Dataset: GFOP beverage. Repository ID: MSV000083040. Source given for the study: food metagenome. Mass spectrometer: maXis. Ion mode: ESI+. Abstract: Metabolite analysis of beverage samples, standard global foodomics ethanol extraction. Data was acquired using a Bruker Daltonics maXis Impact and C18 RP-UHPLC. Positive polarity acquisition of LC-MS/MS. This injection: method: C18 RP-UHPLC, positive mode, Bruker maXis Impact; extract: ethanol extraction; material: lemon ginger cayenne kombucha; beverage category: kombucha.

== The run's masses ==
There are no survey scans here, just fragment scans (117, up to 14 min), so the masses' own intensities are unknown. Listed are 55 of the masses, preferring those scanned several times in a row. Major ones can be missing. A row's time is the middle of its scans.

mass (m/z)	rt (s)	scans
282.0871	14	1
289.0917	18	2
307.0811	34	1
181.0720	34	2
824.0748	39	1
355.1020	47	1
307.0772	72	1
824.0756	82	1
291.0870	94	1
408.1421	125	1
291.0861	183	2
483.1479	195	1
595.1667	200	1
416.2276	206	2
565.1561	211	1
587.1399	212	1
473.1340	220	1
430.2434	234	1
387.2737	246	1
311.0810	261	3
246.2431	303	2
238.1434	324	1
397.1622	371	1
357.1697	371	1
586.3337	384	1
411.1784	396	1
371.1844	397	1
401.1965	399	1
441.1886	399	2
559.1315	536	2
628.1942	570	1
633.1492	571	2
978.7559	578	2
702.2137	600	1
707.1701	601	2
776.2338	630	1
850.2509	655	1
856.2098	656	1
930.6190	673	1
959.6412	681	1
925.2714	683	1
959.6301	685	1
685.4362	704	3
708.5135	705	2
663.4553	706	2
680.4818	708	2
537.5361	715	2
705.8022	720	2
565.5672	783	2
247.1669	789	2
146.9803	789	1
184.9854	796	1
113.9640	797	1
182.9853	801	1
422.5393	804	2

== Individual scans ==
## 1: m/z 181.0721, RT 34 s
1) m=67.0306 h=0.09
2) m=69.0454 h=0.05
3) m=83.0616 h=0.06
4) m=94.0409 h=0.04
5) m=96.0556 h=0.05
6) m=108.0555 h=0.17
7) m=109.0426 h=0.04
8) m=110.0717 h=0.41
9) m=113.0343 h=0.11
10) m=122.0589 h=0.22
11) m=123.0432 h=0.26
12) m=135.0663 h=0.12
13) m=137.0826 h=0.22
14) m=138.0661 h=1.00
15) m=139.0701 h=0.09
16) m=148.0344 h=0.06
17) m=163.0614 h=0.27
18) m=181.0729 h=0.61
Theobromine, C7H8N4O2, [M+H]+, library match (level 2). SMILES Cn1cnc2c1c(=O)[nH]c(=O)n2C A positional isomer or stereoisomer could give the same spectrum. Compound class: Imidazopyrimidines.
Peaks:
  m/z 181.0729 C7H9N4O2+ (precursor)
  m/z 163.0614 C7H7N4O+ (H2O lost)
  m/z 138.0661 C6H8N3O+ (HNCO lost)
  m/z 137.0826 C6H9N4+ (CO2 lost)
  m/z 135.0663 C6H7N4+ (CH2O2 lost)
  m/z 122.0589 C5H6N4+•
  m/z 113.0343 C4H5N2O2+ (C3H4N2 lost)
  m/z 110.0717 C5H8N3+ (C2HNO2 lost)
  m/z 108.0555 C5H6N3+ (C2H3NO2 lost)
  m/z 83.0616 C4H7N2+ (C3H2N2O2 lost)
  m/z 69.0454 C3H5N2+ (C4H4N2O2 lost)

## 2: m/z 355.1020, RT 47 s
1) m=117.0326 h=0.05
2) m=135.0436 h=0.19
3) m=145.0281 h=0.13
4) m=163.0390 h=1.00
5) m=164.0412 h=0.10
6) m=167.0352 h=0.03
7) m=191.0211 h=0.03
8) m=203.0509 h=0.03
Neutral formula C16H18O9 ([M+H]+); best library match Chlorogenic Acid, SMILES O=C(C=Cc1ccc(O)c(O)c1)OC1CC(O)(C(=O)O)CC(O)C1O. Ambiguous: Cryptochlorogenic acid (O=C(C=Cc1ccc(O)c(O)c1)OC1C(O)CC(O)(C(=O)O)CC1O) fits too. Compound class: Organic oxygen compounds > Organooxygen compounds.
Peaks:
  m/z 163.0390 C9H7O3+ (C7H12O6 lost)
  m/z 145.0281 C9H5O2+
  m/z 135.0436 C8H7O2+
  m/z 117.0326 C8H5O+

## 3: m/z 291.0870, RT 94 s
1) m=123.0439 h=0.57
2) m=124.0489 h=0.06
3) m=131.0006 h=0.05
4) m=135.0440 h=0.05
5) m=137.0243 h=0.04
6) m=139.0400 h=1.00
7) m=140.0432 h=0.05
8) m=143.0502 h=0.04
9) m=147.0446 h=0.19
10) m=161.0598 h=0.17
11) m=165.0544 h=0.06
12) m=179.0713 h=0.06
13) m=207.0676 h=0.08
Level 2: epicatechin | C15H14O6 | [M+H]+ | Oc1cc(O)c2c(c1)OC(c1ccc(O)c(O)c1)C(O)C2 Could also be 3`,4,4`,5,7-Pentahydroxyflavan (Oc1cc(O)c2c(c1)OC(c1ccc(O)c(O)c1)CC2O). Class: Phenylpropanoids and polyketides / Flavonoids.
Peaks:
  m/z 179.0713 C10H11O3+ (C5H4O3 lost)
  m/z 165.0544 C9H9O3+ (C6H6O3 lost)
  m/z 161.0598 C10H9O2+ (C5H6O4 lost)
  m/z 147.0446 C9H7O2+ (C6H8O4 lost)
  m/z 143.0502 C10H7O+ (C5H8O5 lost)
  m/z 139.0400 C7H7O3+ (C8H8O3 lost)
  m/z 135.0440 C8H7O2+ (C7H8O4 lost)
  m/z 123.0439 C7H7O2+ (C8H8O4 lost)

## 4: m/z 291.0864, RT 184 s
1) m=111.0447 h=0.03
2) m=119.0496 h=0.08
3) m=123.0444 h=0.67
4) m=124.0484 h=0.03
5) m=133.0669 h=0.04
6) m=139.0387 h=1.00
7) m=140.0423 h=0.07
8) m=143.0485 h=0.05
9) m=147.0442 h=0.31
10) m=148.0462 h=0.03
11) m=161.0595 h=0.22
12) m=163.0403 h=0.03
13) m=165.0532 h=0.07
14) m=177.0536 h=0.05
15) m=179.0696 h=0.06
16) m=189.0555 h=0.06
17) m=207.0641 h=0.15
Neutral formula C15H14O6 ([M+H]+); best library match epicatechin, SMILES Oc1cc(O)c2c(c1)OC(c1ccc(O)c(O)c1)C(O)C2. Alternative with the same formula: 3`,4,4`,5,7-Pentahydroxyflavan (Oc1cc(O)c2c(c1)OC(c1ccc(O)c(O)c1)CC2O). Compound class: Flavonoids.
Peaks:
  m/z 207.0641 C11H11O4+ (C4H4O2 lost)
  m/z 189.0555 C11H9O3+ (C4H6O3 lost)
  m/z 179.0696 C10H11O3+ (C5H4O3 lost)
  m/z 177.0536 C10H9O3+ (C5H6O3 lost)
  m/z 163.0403 C9H7O3+ (C6H8O3 lost)
  m/z 161.0595 C10H9O2+ (C5H6O4 lost)
  m/z 147.0442 C9H7O2+ (C6H8O4 lost)
  m/z 143.0485 C10H7O+ (C5H8O5 lost)
  m/z 139.0387 C7H7O3+ (C8H8O3 lost)
  m/z 123.0444 C7H7O2+ (C8H8O4 lost)
  m/z 119.0496 C8H7O+ (C7H8O5 lost)
  m/z 111.0447 C6H7O2+ (C9H8O4 lost)

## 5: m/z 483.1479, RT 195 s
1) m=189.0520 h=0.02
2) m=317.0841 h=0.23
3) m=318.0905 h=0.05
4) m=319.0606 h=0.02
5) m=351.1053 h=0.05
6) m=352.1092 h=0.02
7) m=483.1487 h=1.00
C20H28NaO12+; most likely C20H28O12 as [M+Na]+. No structure assigned. Estimated probability 0.98. Likely class: Organooxygen compounds.
Peaks:
  m/z 483.1487 C20H28NaO12+ (precursor)
  m/z 351.1053 C15H20NaO8+ (C5H8O4 lost)
  m/z 317.0841 C11H18NaO9+ (C9H10O3 lost)
  m/z 189.0520 C9H10NaO3+
Possible structures for C20H28O12 [M+Na]+ (probability):
  11% Apiopaeonoside, COc1ccc(C(C)=O)c(OC2OC(COC3OCC(O)(CO)C3O)C(O)C(O)C2O)c1
  4% Paeonolide, COc1ccc(C(C)=O)c(OC2OC(COC3OCC(O)C(O)C3O)C(O)C(O)C2O)c1
  85% other

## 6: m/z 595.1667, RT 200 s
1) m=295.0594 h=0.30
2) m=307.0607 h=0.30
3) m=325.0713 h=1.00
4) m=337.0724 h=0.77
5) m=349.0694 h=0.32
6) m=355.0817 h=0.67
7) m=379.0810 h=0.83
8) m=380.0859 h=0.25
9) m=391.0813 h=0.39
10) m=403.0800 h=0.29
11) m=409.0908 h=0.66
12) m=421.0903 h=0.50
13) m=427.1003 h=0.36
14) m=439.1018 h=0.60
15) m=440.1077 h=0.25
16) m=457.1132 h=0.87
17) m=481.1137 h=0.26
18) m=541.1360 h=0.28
Level 2: Vicenin 2 | C27H30O15 | [M+H]+ | OC1C(O)C(CO)OC(c2c(O)c(C3OC(CO)C(O)C(O)C3O)c(O)c3c(=O)cc(-c4ccc(O)cc4)oc23)C1O Ambiguous: 5,7-dihydroxy-3-(4-hydroxyphenyl)-6,8-bis[3,4,5-trihydroxy-6-(hydroxymethyl)oxan-2-yl]chromen-4-one (O=c1c(-c2ccc(O)cc2)coc2c(C3OC(CO)C(O)C(O)C3O)c(O)c(C3OC(CO)C(O)C(O)C3O)c(O)c12) fits too. (Flavonoids).
Peaks:
  m/z 541.1360 C27H25O12+ (3 H2O lost)
  m/z 481.1137 C25H21O10+
  m/z 457.1132 C23H21O10+ (C4H10O5 lost)
  m/z 427.1003 C22H19O9+ (C5H12O6 lost)
  m/z 355.0817 C19H15O7+
  m/z 337.0724 C19H13O6+
  m/z 325.0713 C18H13O6+
  m/z 307.0607 C18H11O5+
  m/z 295.0594 C17H11O5+

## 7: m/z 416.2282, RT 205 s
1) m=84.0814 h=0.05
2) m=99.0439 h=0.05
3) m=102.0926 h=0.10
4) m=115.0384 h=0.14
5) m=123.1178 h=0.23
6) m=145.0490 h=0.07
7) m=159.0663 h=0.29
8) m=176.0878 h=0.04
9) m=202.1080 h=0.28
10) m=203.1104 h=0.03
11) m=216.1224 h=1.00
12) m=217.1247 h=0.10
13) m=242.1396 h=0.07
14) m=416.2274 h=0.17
C20H34NO8+; most likely C20H33NO8 as [M+H]+. No structure assigned. Estimated probability 0.98.
Peaks:
  m/z 416.2274 C20H34NO8+ (precursor)
  m/z 242.1396 C12H20NO4+ (C8H14O4 lost)
  m/z 216.1224 C10H18NO4+
  m/z 202.1080 C9H16NO4+
  m/z 159.0663 C7H11O4+
  m/z 145.0490 C6H9O4+
  m/z 123.1178 C9H15+
  m/z 115.0384 C5H7O3+
  m/z 102.0926 C5H12NO+
  m/z 99.0439 C5H7O2+
  m/z 84.0814 C5H10N+
Possible structures for C20H33NO8 [M+H]+ (probability):
  17% COC(=O)CCC(=O)OCCN1C(C)(C)CC(OC(=O)CCC(=O)O)CC1(C)C (in silico)
  83% other

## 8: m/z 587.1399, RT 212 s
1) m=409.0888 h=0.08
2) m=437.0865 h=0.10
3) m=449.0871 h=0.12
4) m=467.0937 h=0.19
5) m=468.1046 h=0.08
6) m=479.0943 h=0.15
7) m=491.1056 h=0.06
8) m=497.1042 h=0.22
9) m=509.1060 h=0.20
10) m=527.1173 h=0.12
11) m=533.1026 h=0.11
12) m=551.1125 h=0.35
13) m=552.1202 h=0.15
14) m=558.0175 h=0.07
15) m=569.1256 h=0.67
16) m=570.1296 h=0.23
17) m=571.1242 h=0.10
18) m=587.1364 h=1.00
Tentatively Schaftoside, O=c1cc(-c2ccc(O)cc2)oc2c(C3OCC(O)C(O)C3O)c(O)c(C3OC(CO)C(O)C(O)C3O)c(O)c12 (C26H28O14, [M+Na]+). Estimated probability 0.60. Likely class: Flavonoids.
Peaks:
  m/z 587.1364 C26H28NaO14+ (precursor)
  m/z 569.1256 C26H26NaO13+ (H2O lost)
  m/z 527.1173 C24H24NaO12+ (C2H4O2 lost)
  m/z 497.1042 C23H22NaO11+ (C3H6O3 lost)
  m/z 479.0943 C23H20NaO10+ (C3H8O4 lost)
  m/z 467.0937 C22H20NaO10+ (C4H8O4 lost)
  m/z 409.0888 C20H18NaO8+ (C6H10O6 lost)
Possible structures for C26H28O14 [M+Na]+ (probability):
  60% Schaftoside, O=c1cc(-c2ccc(O)cc2)oc2c(C3OCC(O)C(O)C3O)c(O)c(C3OC(CO)C(O)C(O)C3O)c(O)c12
  11% Isoschaftoside, O=c1cc(-c2ccc(O)cc2)oc2c(C3OC(CO)C(O)C(O)C3O)c(O)c(C3OCC(O)C(O)C3O)c(O)c12
  3% COc1ccc(-c2cc(=O)c3c(O)c(C4OCC(O)C(O)C4O)c(O)c(C4OCC(O)C(O)C4O)c3o2)cc1O
  26% other

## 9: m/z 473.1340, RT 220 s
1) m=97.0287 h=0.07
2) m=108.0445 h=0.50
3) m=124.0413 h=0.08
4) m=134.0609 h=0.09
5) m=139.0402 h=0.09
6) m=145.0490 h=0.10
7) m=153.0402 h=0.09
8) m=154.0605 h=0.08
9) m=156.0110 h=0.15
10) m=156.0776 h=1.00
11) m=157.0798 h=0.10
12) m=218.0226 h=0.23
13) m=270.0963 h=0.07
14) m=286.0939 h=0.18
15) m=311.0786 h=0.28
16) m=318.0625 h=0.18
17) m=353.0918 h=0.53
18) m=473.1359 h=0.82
C18H25N4O9S+; most likely C18H24N4O9S as [M+H]+. No structure assigned. Estimated probability 0.96. Likely class: Benzene and substituted derivatives.
Peaks:
  m/z 473.1359 C18H25N4O9S+ (precursor)
  m/z 286.0939 C12H16NO7+ (C6H9N3O2S lost)
  m/z 156.0776 C6H10N3O2+
  m/z 156.0110 C6H6NO2S+
  m/z 154.0605 C6H8N3O2+
  m/z 145.0490 C6H9O4+
  m/z 139.0402 C7H7O3+
  m/z 134.0609 C8H8NO+
  m/z 108.0445 C6H6NO+
  m/z 97.0287 C5H5O2+
Possible structures for C18H24N4O9S [M+H]+ (probability):
  18% COc1cc(NS(=O)(=O)c2ccc(NC3OC(CO)C(O)C(O)C3O)cc2)nc(OC)n1 (in silico)
  82% other

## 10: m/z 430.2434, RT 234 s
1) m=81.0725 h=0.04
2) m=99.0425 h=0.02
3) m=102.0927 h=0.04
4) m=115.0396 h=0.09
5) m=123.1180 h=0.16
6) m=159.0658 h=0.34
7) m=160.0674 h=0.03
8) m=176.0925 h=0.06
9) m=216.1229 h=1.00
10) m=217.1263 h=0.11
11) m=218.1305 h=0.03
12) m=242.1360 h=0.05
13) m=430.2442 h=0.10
[M+H]+ of C21H35NO8, probably COC(=O)CCC(=O)OCCN1C(C)(C)CC(OC(=O)CCC(=O)OC)CC1(C)C. Estimated probability 0.78. Likely class: Carboxylic acids and derivatives.
Peaks:
  m/z 430.2442 C21H36NO8+ (precursor)
  m/z 216.1229 C10H18NO4+
  m/z 176.0925 C7H14NO4+
  m/z 159.0658 C7H11O4+ (piece *CCOC(=O)CCC(=O)OC)
  m/z 123.1180 C9H15+
  m/z 115.0396 C5H7O3+ (piece *C(=O)CCC(=O)OC)
Possible structures for C21H35NO8 [M+H]+ (probability):
  78% COC(=O)CCC(=O)OCCN1C(C)(C)CC(OC(=O)CCC(=O)OC)CC1(C)C
  22% other

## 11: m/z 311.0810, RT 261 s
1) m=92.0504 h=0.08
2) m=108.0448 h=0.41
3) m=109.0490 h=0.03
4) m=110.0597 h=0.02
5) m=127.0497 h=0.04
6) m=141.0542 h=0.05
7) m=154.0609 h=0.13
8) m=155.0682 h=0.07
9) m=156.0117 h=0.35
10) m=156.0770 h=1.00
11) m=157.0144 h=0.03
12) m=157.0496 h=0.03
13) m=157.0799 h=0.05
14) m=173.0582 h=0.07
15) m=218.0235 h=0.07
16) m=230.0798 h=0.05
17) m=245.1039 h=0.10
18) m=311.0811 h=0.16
[M+H]+ of C12H14N4O4S, probably Sulfadimethoxine, COc1cc(NS(=O)(=O)c2ccc(N)cc2)nc(OC)n1. Estimated probability 0.79. Likely class: Benzene and substituted derivatives.
Peaks:
  m/z 311.0811 C12H15N4O4S+ (precursor)
  m/z 245.1039 C12H13N4O2+ (H2O2S lost)
  m/z 218.0235 C6H8N3O4S+ (piece *S(=O)(=O)Nc1cc(OC)nc(OC)n1)
  m/z 156.0770 C6H10N3O2+ (piece *Nc1cc(OC)nc(OC)n1)
  m/z 156.0117 C6H6NO2S+ (piece *S(=O)(=O)c1ccc(N)cc1)
  m/z 154.0609 C6H8N3O2+ (piece *Nc1cc(OC)nc(OC)n1)
  m/z 141.0542 C7H9O3+ (C5H6N4OS lost)
  m/z 108.0448 C6H6NO+
  m/z 92.0504 C6H6N+ (piece *c1ccc(N)cc1)
Possible structures for C12H14N4O4S [M+H]+ (probability):
  79% Sulfadimethoxine, COc1cc(NS(=O)(=O)c2ccc(N)cc2)nc(OC)n1
  9% sulphamoprine, COc1cc(OC)nc(NS(=O)(=O)c2ccc(N)cc2)n1
  5% Sulfadoxine, COc1ncnc(NS(=O)(=O)c2ccc(N)cc2)c1OC
  7% other

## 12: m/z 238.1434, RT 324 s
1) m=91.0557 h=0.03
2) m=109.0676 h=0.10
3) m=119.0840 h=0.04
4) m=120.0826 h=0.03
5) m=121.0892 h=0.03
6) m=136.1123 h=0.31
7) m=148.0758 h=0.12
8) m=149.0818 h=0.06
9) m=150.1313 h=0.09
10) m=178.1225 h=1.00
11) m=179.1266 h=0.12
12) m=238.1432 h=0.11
C13H20NO3+; most likely C13H19NO3 as [M+H]+. No structure assigned. Estimated probability 0.89.
Peaks:
  m/z 238.1432 C13H20NO3+ (precursor)
  m/z 178.1225 C11H16NO+ (C2H4O2 lost)
  m/z 148.0758 C9H10NO+ (C4H10O2 lost)
  m/z 136.1123 C9H14N+ (C4H6O3 lost)

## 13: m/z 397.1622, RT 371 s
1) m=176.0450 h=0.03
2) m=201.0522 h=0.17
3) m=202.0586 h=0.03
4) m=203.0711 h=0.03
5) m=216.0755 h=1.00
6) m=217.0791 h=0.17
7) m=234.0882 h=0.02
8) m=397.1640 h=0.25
4-[2-(2,6-dimethoxy-4-prop-2-enylphenoxy)-1-hydroxypropyl]-2-methoxyphenol, C21H26O6, [M+Na]+, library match (level 2). SMILES C=CCc1cc(OC)c(OC(C)C(O)c2ccc(O)c(OC)c2)c(OC)c1. Belongs to Lignans, neolignans and related compounds.
Peaks:
  m/z 397.1640 C21H26NaO6+ (precursor)
  m/z 216.0755 C11H13NaO3+•
  m/z 203.0711 C12H11O3+ (C9H15NaO3 lost)
  m/z 201.0522 C10H10NaO3+ (C11H16O3 lost)

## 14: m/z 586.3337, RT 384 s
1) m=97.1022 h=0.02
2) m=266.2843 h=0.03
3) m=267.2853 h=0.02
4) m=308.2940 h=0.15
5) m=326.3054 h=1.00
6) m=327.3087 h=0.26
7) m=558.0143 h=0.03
A weak lead: PI-Cer 20:0;O2, C26H52NO11P, [M+H]+. Estimated probability 0.92.
Peaks:
  m/z 326.3054 C20H40NO2+
  m/z 308.2940 C20H38NO+

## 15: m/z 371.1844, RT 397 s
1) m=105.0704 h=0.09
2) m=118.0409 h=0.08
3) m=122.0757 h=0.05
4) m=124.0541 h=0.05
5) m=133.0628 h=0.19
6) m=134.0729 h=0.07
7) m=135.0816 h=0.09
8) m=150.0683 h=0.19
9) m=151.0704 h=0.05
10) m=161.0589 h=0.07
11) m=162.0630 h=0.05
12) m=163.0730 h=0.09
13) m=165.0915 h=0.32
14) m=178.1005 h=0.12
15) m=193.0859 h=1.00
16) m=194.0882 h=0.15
Tentatively C=CCc1cc(OC)c(OC(C)C(O)c2ccc(OC)c(OC)c2)c(OC)c1 (C22H28O6, [M+H-H2O]+). Estimated probability 0.56.
Peaks:
  m/z 193.0859 C11H13O3+ (C11H14O2 lost)
  m/z 165.0915 C10H13O2+
  m/z 161.0589 C10H9O2+
  m/z 150.0683 C9H10O2+•
  m/z 135.0816 C9H11O+
  m/z 105.0704 C8H9+
Possible structures for C22H28O6 [M+H-H2O]+ (probability):
  56% C=CCc1cc(OC)c(OC(C)C(O)c2ccc(OC)c(OC)c2)c(OC)c1
  11% C=CCc1cc(OC)c(OC(C)C(OC)c2ccc(O)c(OC)c2)c(OC)c1
  33% other

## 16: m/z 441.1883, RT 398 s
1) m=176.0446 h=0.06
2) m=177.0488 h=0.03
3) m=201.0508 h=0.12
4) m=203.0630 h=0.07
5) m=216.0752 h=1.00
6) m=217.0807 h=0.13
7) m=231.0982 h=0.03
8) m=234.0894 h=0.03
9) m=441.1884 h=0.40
Neutral formula C23H30O7 ([M+Na]+); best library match 2-(4-Allyl-2,6-dimethoxyphenoxy)-1-(3,4,5-trimethoxyphenyl)-1-propanol, SMILES C=CCc1cc(OC)c(OC(C)C(O)c2cc(OC)c(OC)c(OC)c2)c(OC)c1. Belongs to Lignans, neolignans and related compounds.
Peaks:
  m/z 441.1884 C23H30NaO7+ (precursor)
  m/z 231.0982 C12H16NaO3+
  m/z 216.0752 C11H13NaO3+•

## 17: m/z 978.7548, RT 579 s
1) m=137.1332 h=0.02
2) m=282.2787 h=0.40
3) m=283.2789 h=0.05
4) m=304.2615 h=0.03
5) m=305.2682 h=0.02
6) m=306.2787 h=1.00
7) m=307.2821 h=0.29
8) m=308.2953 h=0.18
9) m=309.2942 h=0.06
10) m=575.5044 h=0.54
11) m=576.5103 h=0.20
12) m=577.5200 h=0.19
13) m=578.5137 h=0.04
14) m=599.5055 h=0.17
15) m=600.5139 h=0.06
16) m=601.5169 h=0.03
C57H105NO9P+; most likely C57H104NO9P as [M+H]+. No structure assigned. Estimated probability 0.97. Likely class: Glycerophospholipids.
Peaks:
  m/z 600.5139 C35H71NO4P+
  m/z 599.5055 C39H67O4+
  m/z 577.5200 C37H69O4+
  m/z 575.5044 C37H67O4+
  m/z 308.2953 C20H38NO+
  m/z 306.2787 C20H36NO+
  m/z 282.2787 C18H36NO+
Possible structures for C57H104NO9P [M+H]+ (probability):
  45% CCCCCC=CCC=CCCCCCCCC(=O)NCCOP(=O)(O)OCC(COC(=O)CCCCCCCCCCCCCCC)OC(=O)CCCCCCCC=CCC=CCCCCC
  25% CCCCCC=CCC=CCCCCCCCC(=O)NCCOP(=O)(O)OCC(COC(=O)CCCCCCCC=CCC=CCCCCC)OC(=O)CCCCCCCCCCCCCCC
  30% other

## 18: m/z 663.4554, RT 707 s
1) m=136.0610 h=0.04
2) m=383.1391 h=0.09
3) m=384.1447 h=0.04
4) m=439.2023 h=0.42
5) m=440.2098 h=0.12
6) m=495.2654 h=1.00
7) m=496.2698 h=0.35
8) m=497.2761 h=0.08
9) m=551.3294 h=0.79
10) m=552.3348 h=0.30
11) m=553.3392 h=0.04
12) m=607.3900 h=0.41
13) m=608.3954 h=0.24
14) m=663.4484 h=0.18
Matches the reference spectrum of Tris(2,4-di-tert-butylphenyl)phosphate. Formula C42H63O4P, ion [M+H]+, structure CC(C)(C)c1ccc(OP(=O)(Oc2ccc(C(C)(C)C)cc2C(C)(C)C)Oc2ccc(C(C)(C)C)cc2C(C)(C)C)c(C(C)(C)C)c1. (Organic acids and derivatives > Organic phosphoric acids and derivatives).
Peaks:
  m/z 663.4484 C42H64O4P+ (precursor)
  m/z 607.3900 C38H56O4P+ (C4H8 lost)
  m/z 551.3294 C34H48O4P+ (C8H16 lost)
  m/z 495.2654 C30H40O4P+ (C12H24 lost)
  m/z 440.2098 C26H33O4P+•
  m/z 439.2023 C26H32O4P+
  m/z 383.1391 C22H24O4P+

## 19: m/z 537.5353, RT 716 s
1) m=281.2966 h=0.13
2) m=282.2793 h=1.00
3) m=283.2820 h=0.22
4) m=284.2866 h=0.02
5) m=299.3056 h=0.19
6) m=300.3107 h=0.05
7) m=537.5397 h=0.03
Tentatively N-[2-(hexadecanoylamino)ethyl]hexadecanamide, CCCCCCCCCCCCCCCC(=O)NCCNC(=O)CCCCCCCCCCCCCCC or a related isomer (C34H68N2O2, [M+H]+). Estimated probability 0.68. Likely class: Fatty Acyls.
Peaks:
  m/z 537.5397 C34H69N2O2+ (precursor)
  m/z 299.3056 C18H39N2O+
  m/z 282.2793 C18H36NO+
  m/z 281.2966 C18H37N2+

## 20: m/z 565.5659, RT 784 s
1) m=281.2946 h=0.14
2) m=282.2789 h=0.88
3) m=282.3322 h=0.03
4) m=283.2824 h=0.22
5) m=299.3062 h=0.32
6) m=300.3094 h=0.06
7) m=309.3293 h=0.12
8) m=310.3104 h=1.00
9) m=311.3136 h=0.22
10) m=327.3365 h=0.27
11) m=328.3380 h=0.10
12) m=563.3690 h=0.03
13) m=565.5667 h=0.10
C36H73N2O2+; most likely C36H72N2O2 as [M+H]+. No structure assigned. Estimated probability 0.99. Likely class: Fatty Acyls.
Peaks:
  m/z 565.5667 C36H73N2O2+ (precursor)
  m/z 327.3365 C20H43N2O+
  m/z 310.3104 C20H40NO+
  m/z 299.3062 C18H39N2O+
  m/z 282.2789 C18H36NO+
  m/z 281.2946 C18H37N2+
Possible structures for C36H72N2O2 [M+H]+ (probability):
  61% N-[2-(hexadecanoylamino)ethyl]octadecanamide, CCCCCCCCCCCCCCCCCC(=O)NCCNC(=O)CCCCCCCCCCCCCCC
  39% other

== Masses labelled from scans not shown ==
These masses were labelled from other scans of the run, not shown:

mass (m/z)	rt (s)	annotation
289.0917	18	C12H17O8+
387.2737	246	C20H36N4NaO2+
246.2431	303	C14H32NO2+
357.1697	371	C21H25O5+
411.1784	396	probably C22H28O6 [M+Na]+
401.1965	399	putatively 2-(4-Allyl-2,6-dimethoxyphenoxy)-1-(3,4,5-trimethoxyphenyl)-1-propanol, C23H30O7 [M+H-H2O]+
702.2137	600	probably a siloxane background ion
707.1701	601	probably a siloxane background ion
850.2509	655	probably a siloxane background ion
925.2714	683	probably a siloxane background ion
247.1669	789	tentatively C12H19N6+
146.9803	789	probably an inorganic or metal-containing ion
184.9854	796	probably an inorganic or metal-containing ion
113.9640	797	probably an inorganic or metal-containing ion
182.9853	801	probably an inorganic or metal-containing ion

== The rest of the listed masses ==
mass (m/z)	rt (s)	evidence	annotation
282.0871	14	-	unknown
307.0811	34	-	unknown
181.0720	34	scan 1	putatively Theobromine, C7H8N4O2 [M+H]+
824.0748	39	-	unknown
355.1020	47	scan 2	putatively Chlorogenic Acid or an isomer, C16H18O9 [M+H]+
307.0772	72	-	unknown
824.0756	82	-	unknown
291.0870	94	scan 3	putatively epicatechin or an isomer, C15H14O6 [M+H]+
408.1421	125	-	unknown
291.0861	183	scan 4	putatively epicatechin or an isomer, C15H14O6 [M+H]+
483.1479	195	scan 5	probably C20H28O12 [M+Na]+
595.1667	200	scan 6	putatively Vicenin 2 or an isomer, C27H30O15 [M+H]+
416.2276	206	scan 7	probably C20H33NO8 [M+H]+
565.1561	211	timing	probably [M+H]+ of the molecule that gives 587.1399 (tentatively Schaftoside)
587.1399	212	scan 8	tentatively Schaftoside, C26H28O14 [M+Na]+
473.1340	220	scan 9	probably C18H24N4O9S [M+H]+
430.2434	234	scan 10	likely COC(=O)CCC(=O)OCCN1C(C)(C)CC(OC(=O)CCC(=O)OC)CC1(C)C, C21H35NO8 [M+H]+, usually a lab contaminant
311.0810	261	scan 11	likely Sulfadimethoxine, C12H14N4O4S [M+H]+, often an added standard
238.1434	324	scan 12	probably C13H19NO3 [M+H]+
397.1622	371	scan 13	putatively 4-[2-(2,6-dimethoxy-4-prop-2-enylphenoxy)-1-hydroxypropyl]-2-methoxyphenol, C21H26O6 [M+Na]+
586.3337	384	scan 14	tentatively PI-Cer 20:0;O2, C26H52NO11P [M+H]+
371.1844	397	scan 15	tentatively C=CCc1cc(OC)c(OC(C)C(O)c2ccc(OC)c(OC)c2)c(OC)c1, C22H28O6 [M+H-H2O]+
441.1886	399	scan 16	putatively 2-(4-Allyl-2,6-dimethoxyphenoxy)-1-(3,4,5-trimethoxyphenyl)-1-propanol, C23H30O7 [M+Na]+
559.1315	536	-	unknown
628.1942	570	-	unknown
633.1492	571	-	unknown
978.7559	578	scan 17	probably C57H104NO9P [M+H]+
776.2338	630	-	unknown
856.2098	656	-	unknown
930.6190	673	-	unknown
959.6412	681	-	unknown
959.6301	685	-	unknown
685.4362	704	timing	probably [M+Na]+ of the molecule that gives 663.4553 (putatively Tris(2,4-di-tert-butylphenyl)phosphate), usually a lab contaminant
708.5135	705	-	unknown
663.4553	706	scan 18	putatively Tris(2,4-di-tert-butylphenyl)phosphate, C42H63O4P [M+H]+, usually a lab contaminant
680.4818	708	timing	probably [M+NH4]+ of the molecule that gives 663.4553 (putatively Tris(2,4-di-tert-butylphenyl)phosphate), usually a lab contaminant
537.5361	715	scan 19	tentatively N-[2-(hexadecanoylamino)ethyl]hexadecanamide or an isomer, C34H68N2O2 [M+H]+, usually a lab contaminant
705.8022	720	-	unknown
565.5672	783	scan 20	probably C36H72N2O2 [M+H]+
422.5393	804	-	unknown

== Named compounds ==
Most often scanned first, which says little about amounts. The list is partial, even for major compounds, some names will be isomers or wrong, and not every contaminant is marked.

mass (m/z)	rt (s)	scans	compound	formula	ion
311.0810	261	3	likely Sulfadimethoxine, often an added standard	C12H14N4O4S	[M+H]+
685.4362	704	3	putatively Tris(2,4-di-tert-butylphenyl)phosphate, usually a lab contaminant	C42H63O4P	probably [M+Na]+
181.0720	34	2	putatively Theobromine	C7H8N4O2	[M+H]+
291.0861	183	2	putatively epicatechin or an isomer	C15H14O6	[M+H]+
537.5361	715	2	tentatively N-[2-(hexadecanoylamino)ethyl]hexadecanamide or an isomer, usually a lab contaminant	C34H68N2O2	[M+H]+
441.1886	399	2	putatively 2-(4-Allyl-2,6-dimethoxyphenoxy)-1-(3,4,5-trimethoxyphenyl)-1-propanol	C23H30O7	[M+Na]+
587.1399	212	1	tentatively Schaftoside	C26H28O14	[M+Na]+
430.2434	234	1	likely COC(=O)CCC(=O)OCCN1C(C)(C)CC(OC(=O)CCC(=O)OC)CC1(C)C, usually a lab contaminant	C21H35NO8	[M+H]+
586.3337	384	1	tentatively PI-Cer 20:0;O2	C26H52NO11P	[M+H]+
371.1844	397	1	tentatively C=CCc1cc(OC)c(OC(C)C(O)c2ccc(OC)c(OC)c2)c(OC)c1	C22H28O6	[M+H-H2O]+
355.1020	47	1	putatively Chlorogenic Acid or an isomer	C16H18O9	[M+H]+
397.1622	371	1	putatively 4-[2-(2,6-dimethoxy-4-prop-2-enylphenoxy)-1-hydroxypropyl]-2-methoxyphenol	C21H26O6	[M+Na]+
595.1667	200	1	putatively Vicenin 2 or an isomer	C27H30O15	[M+H]+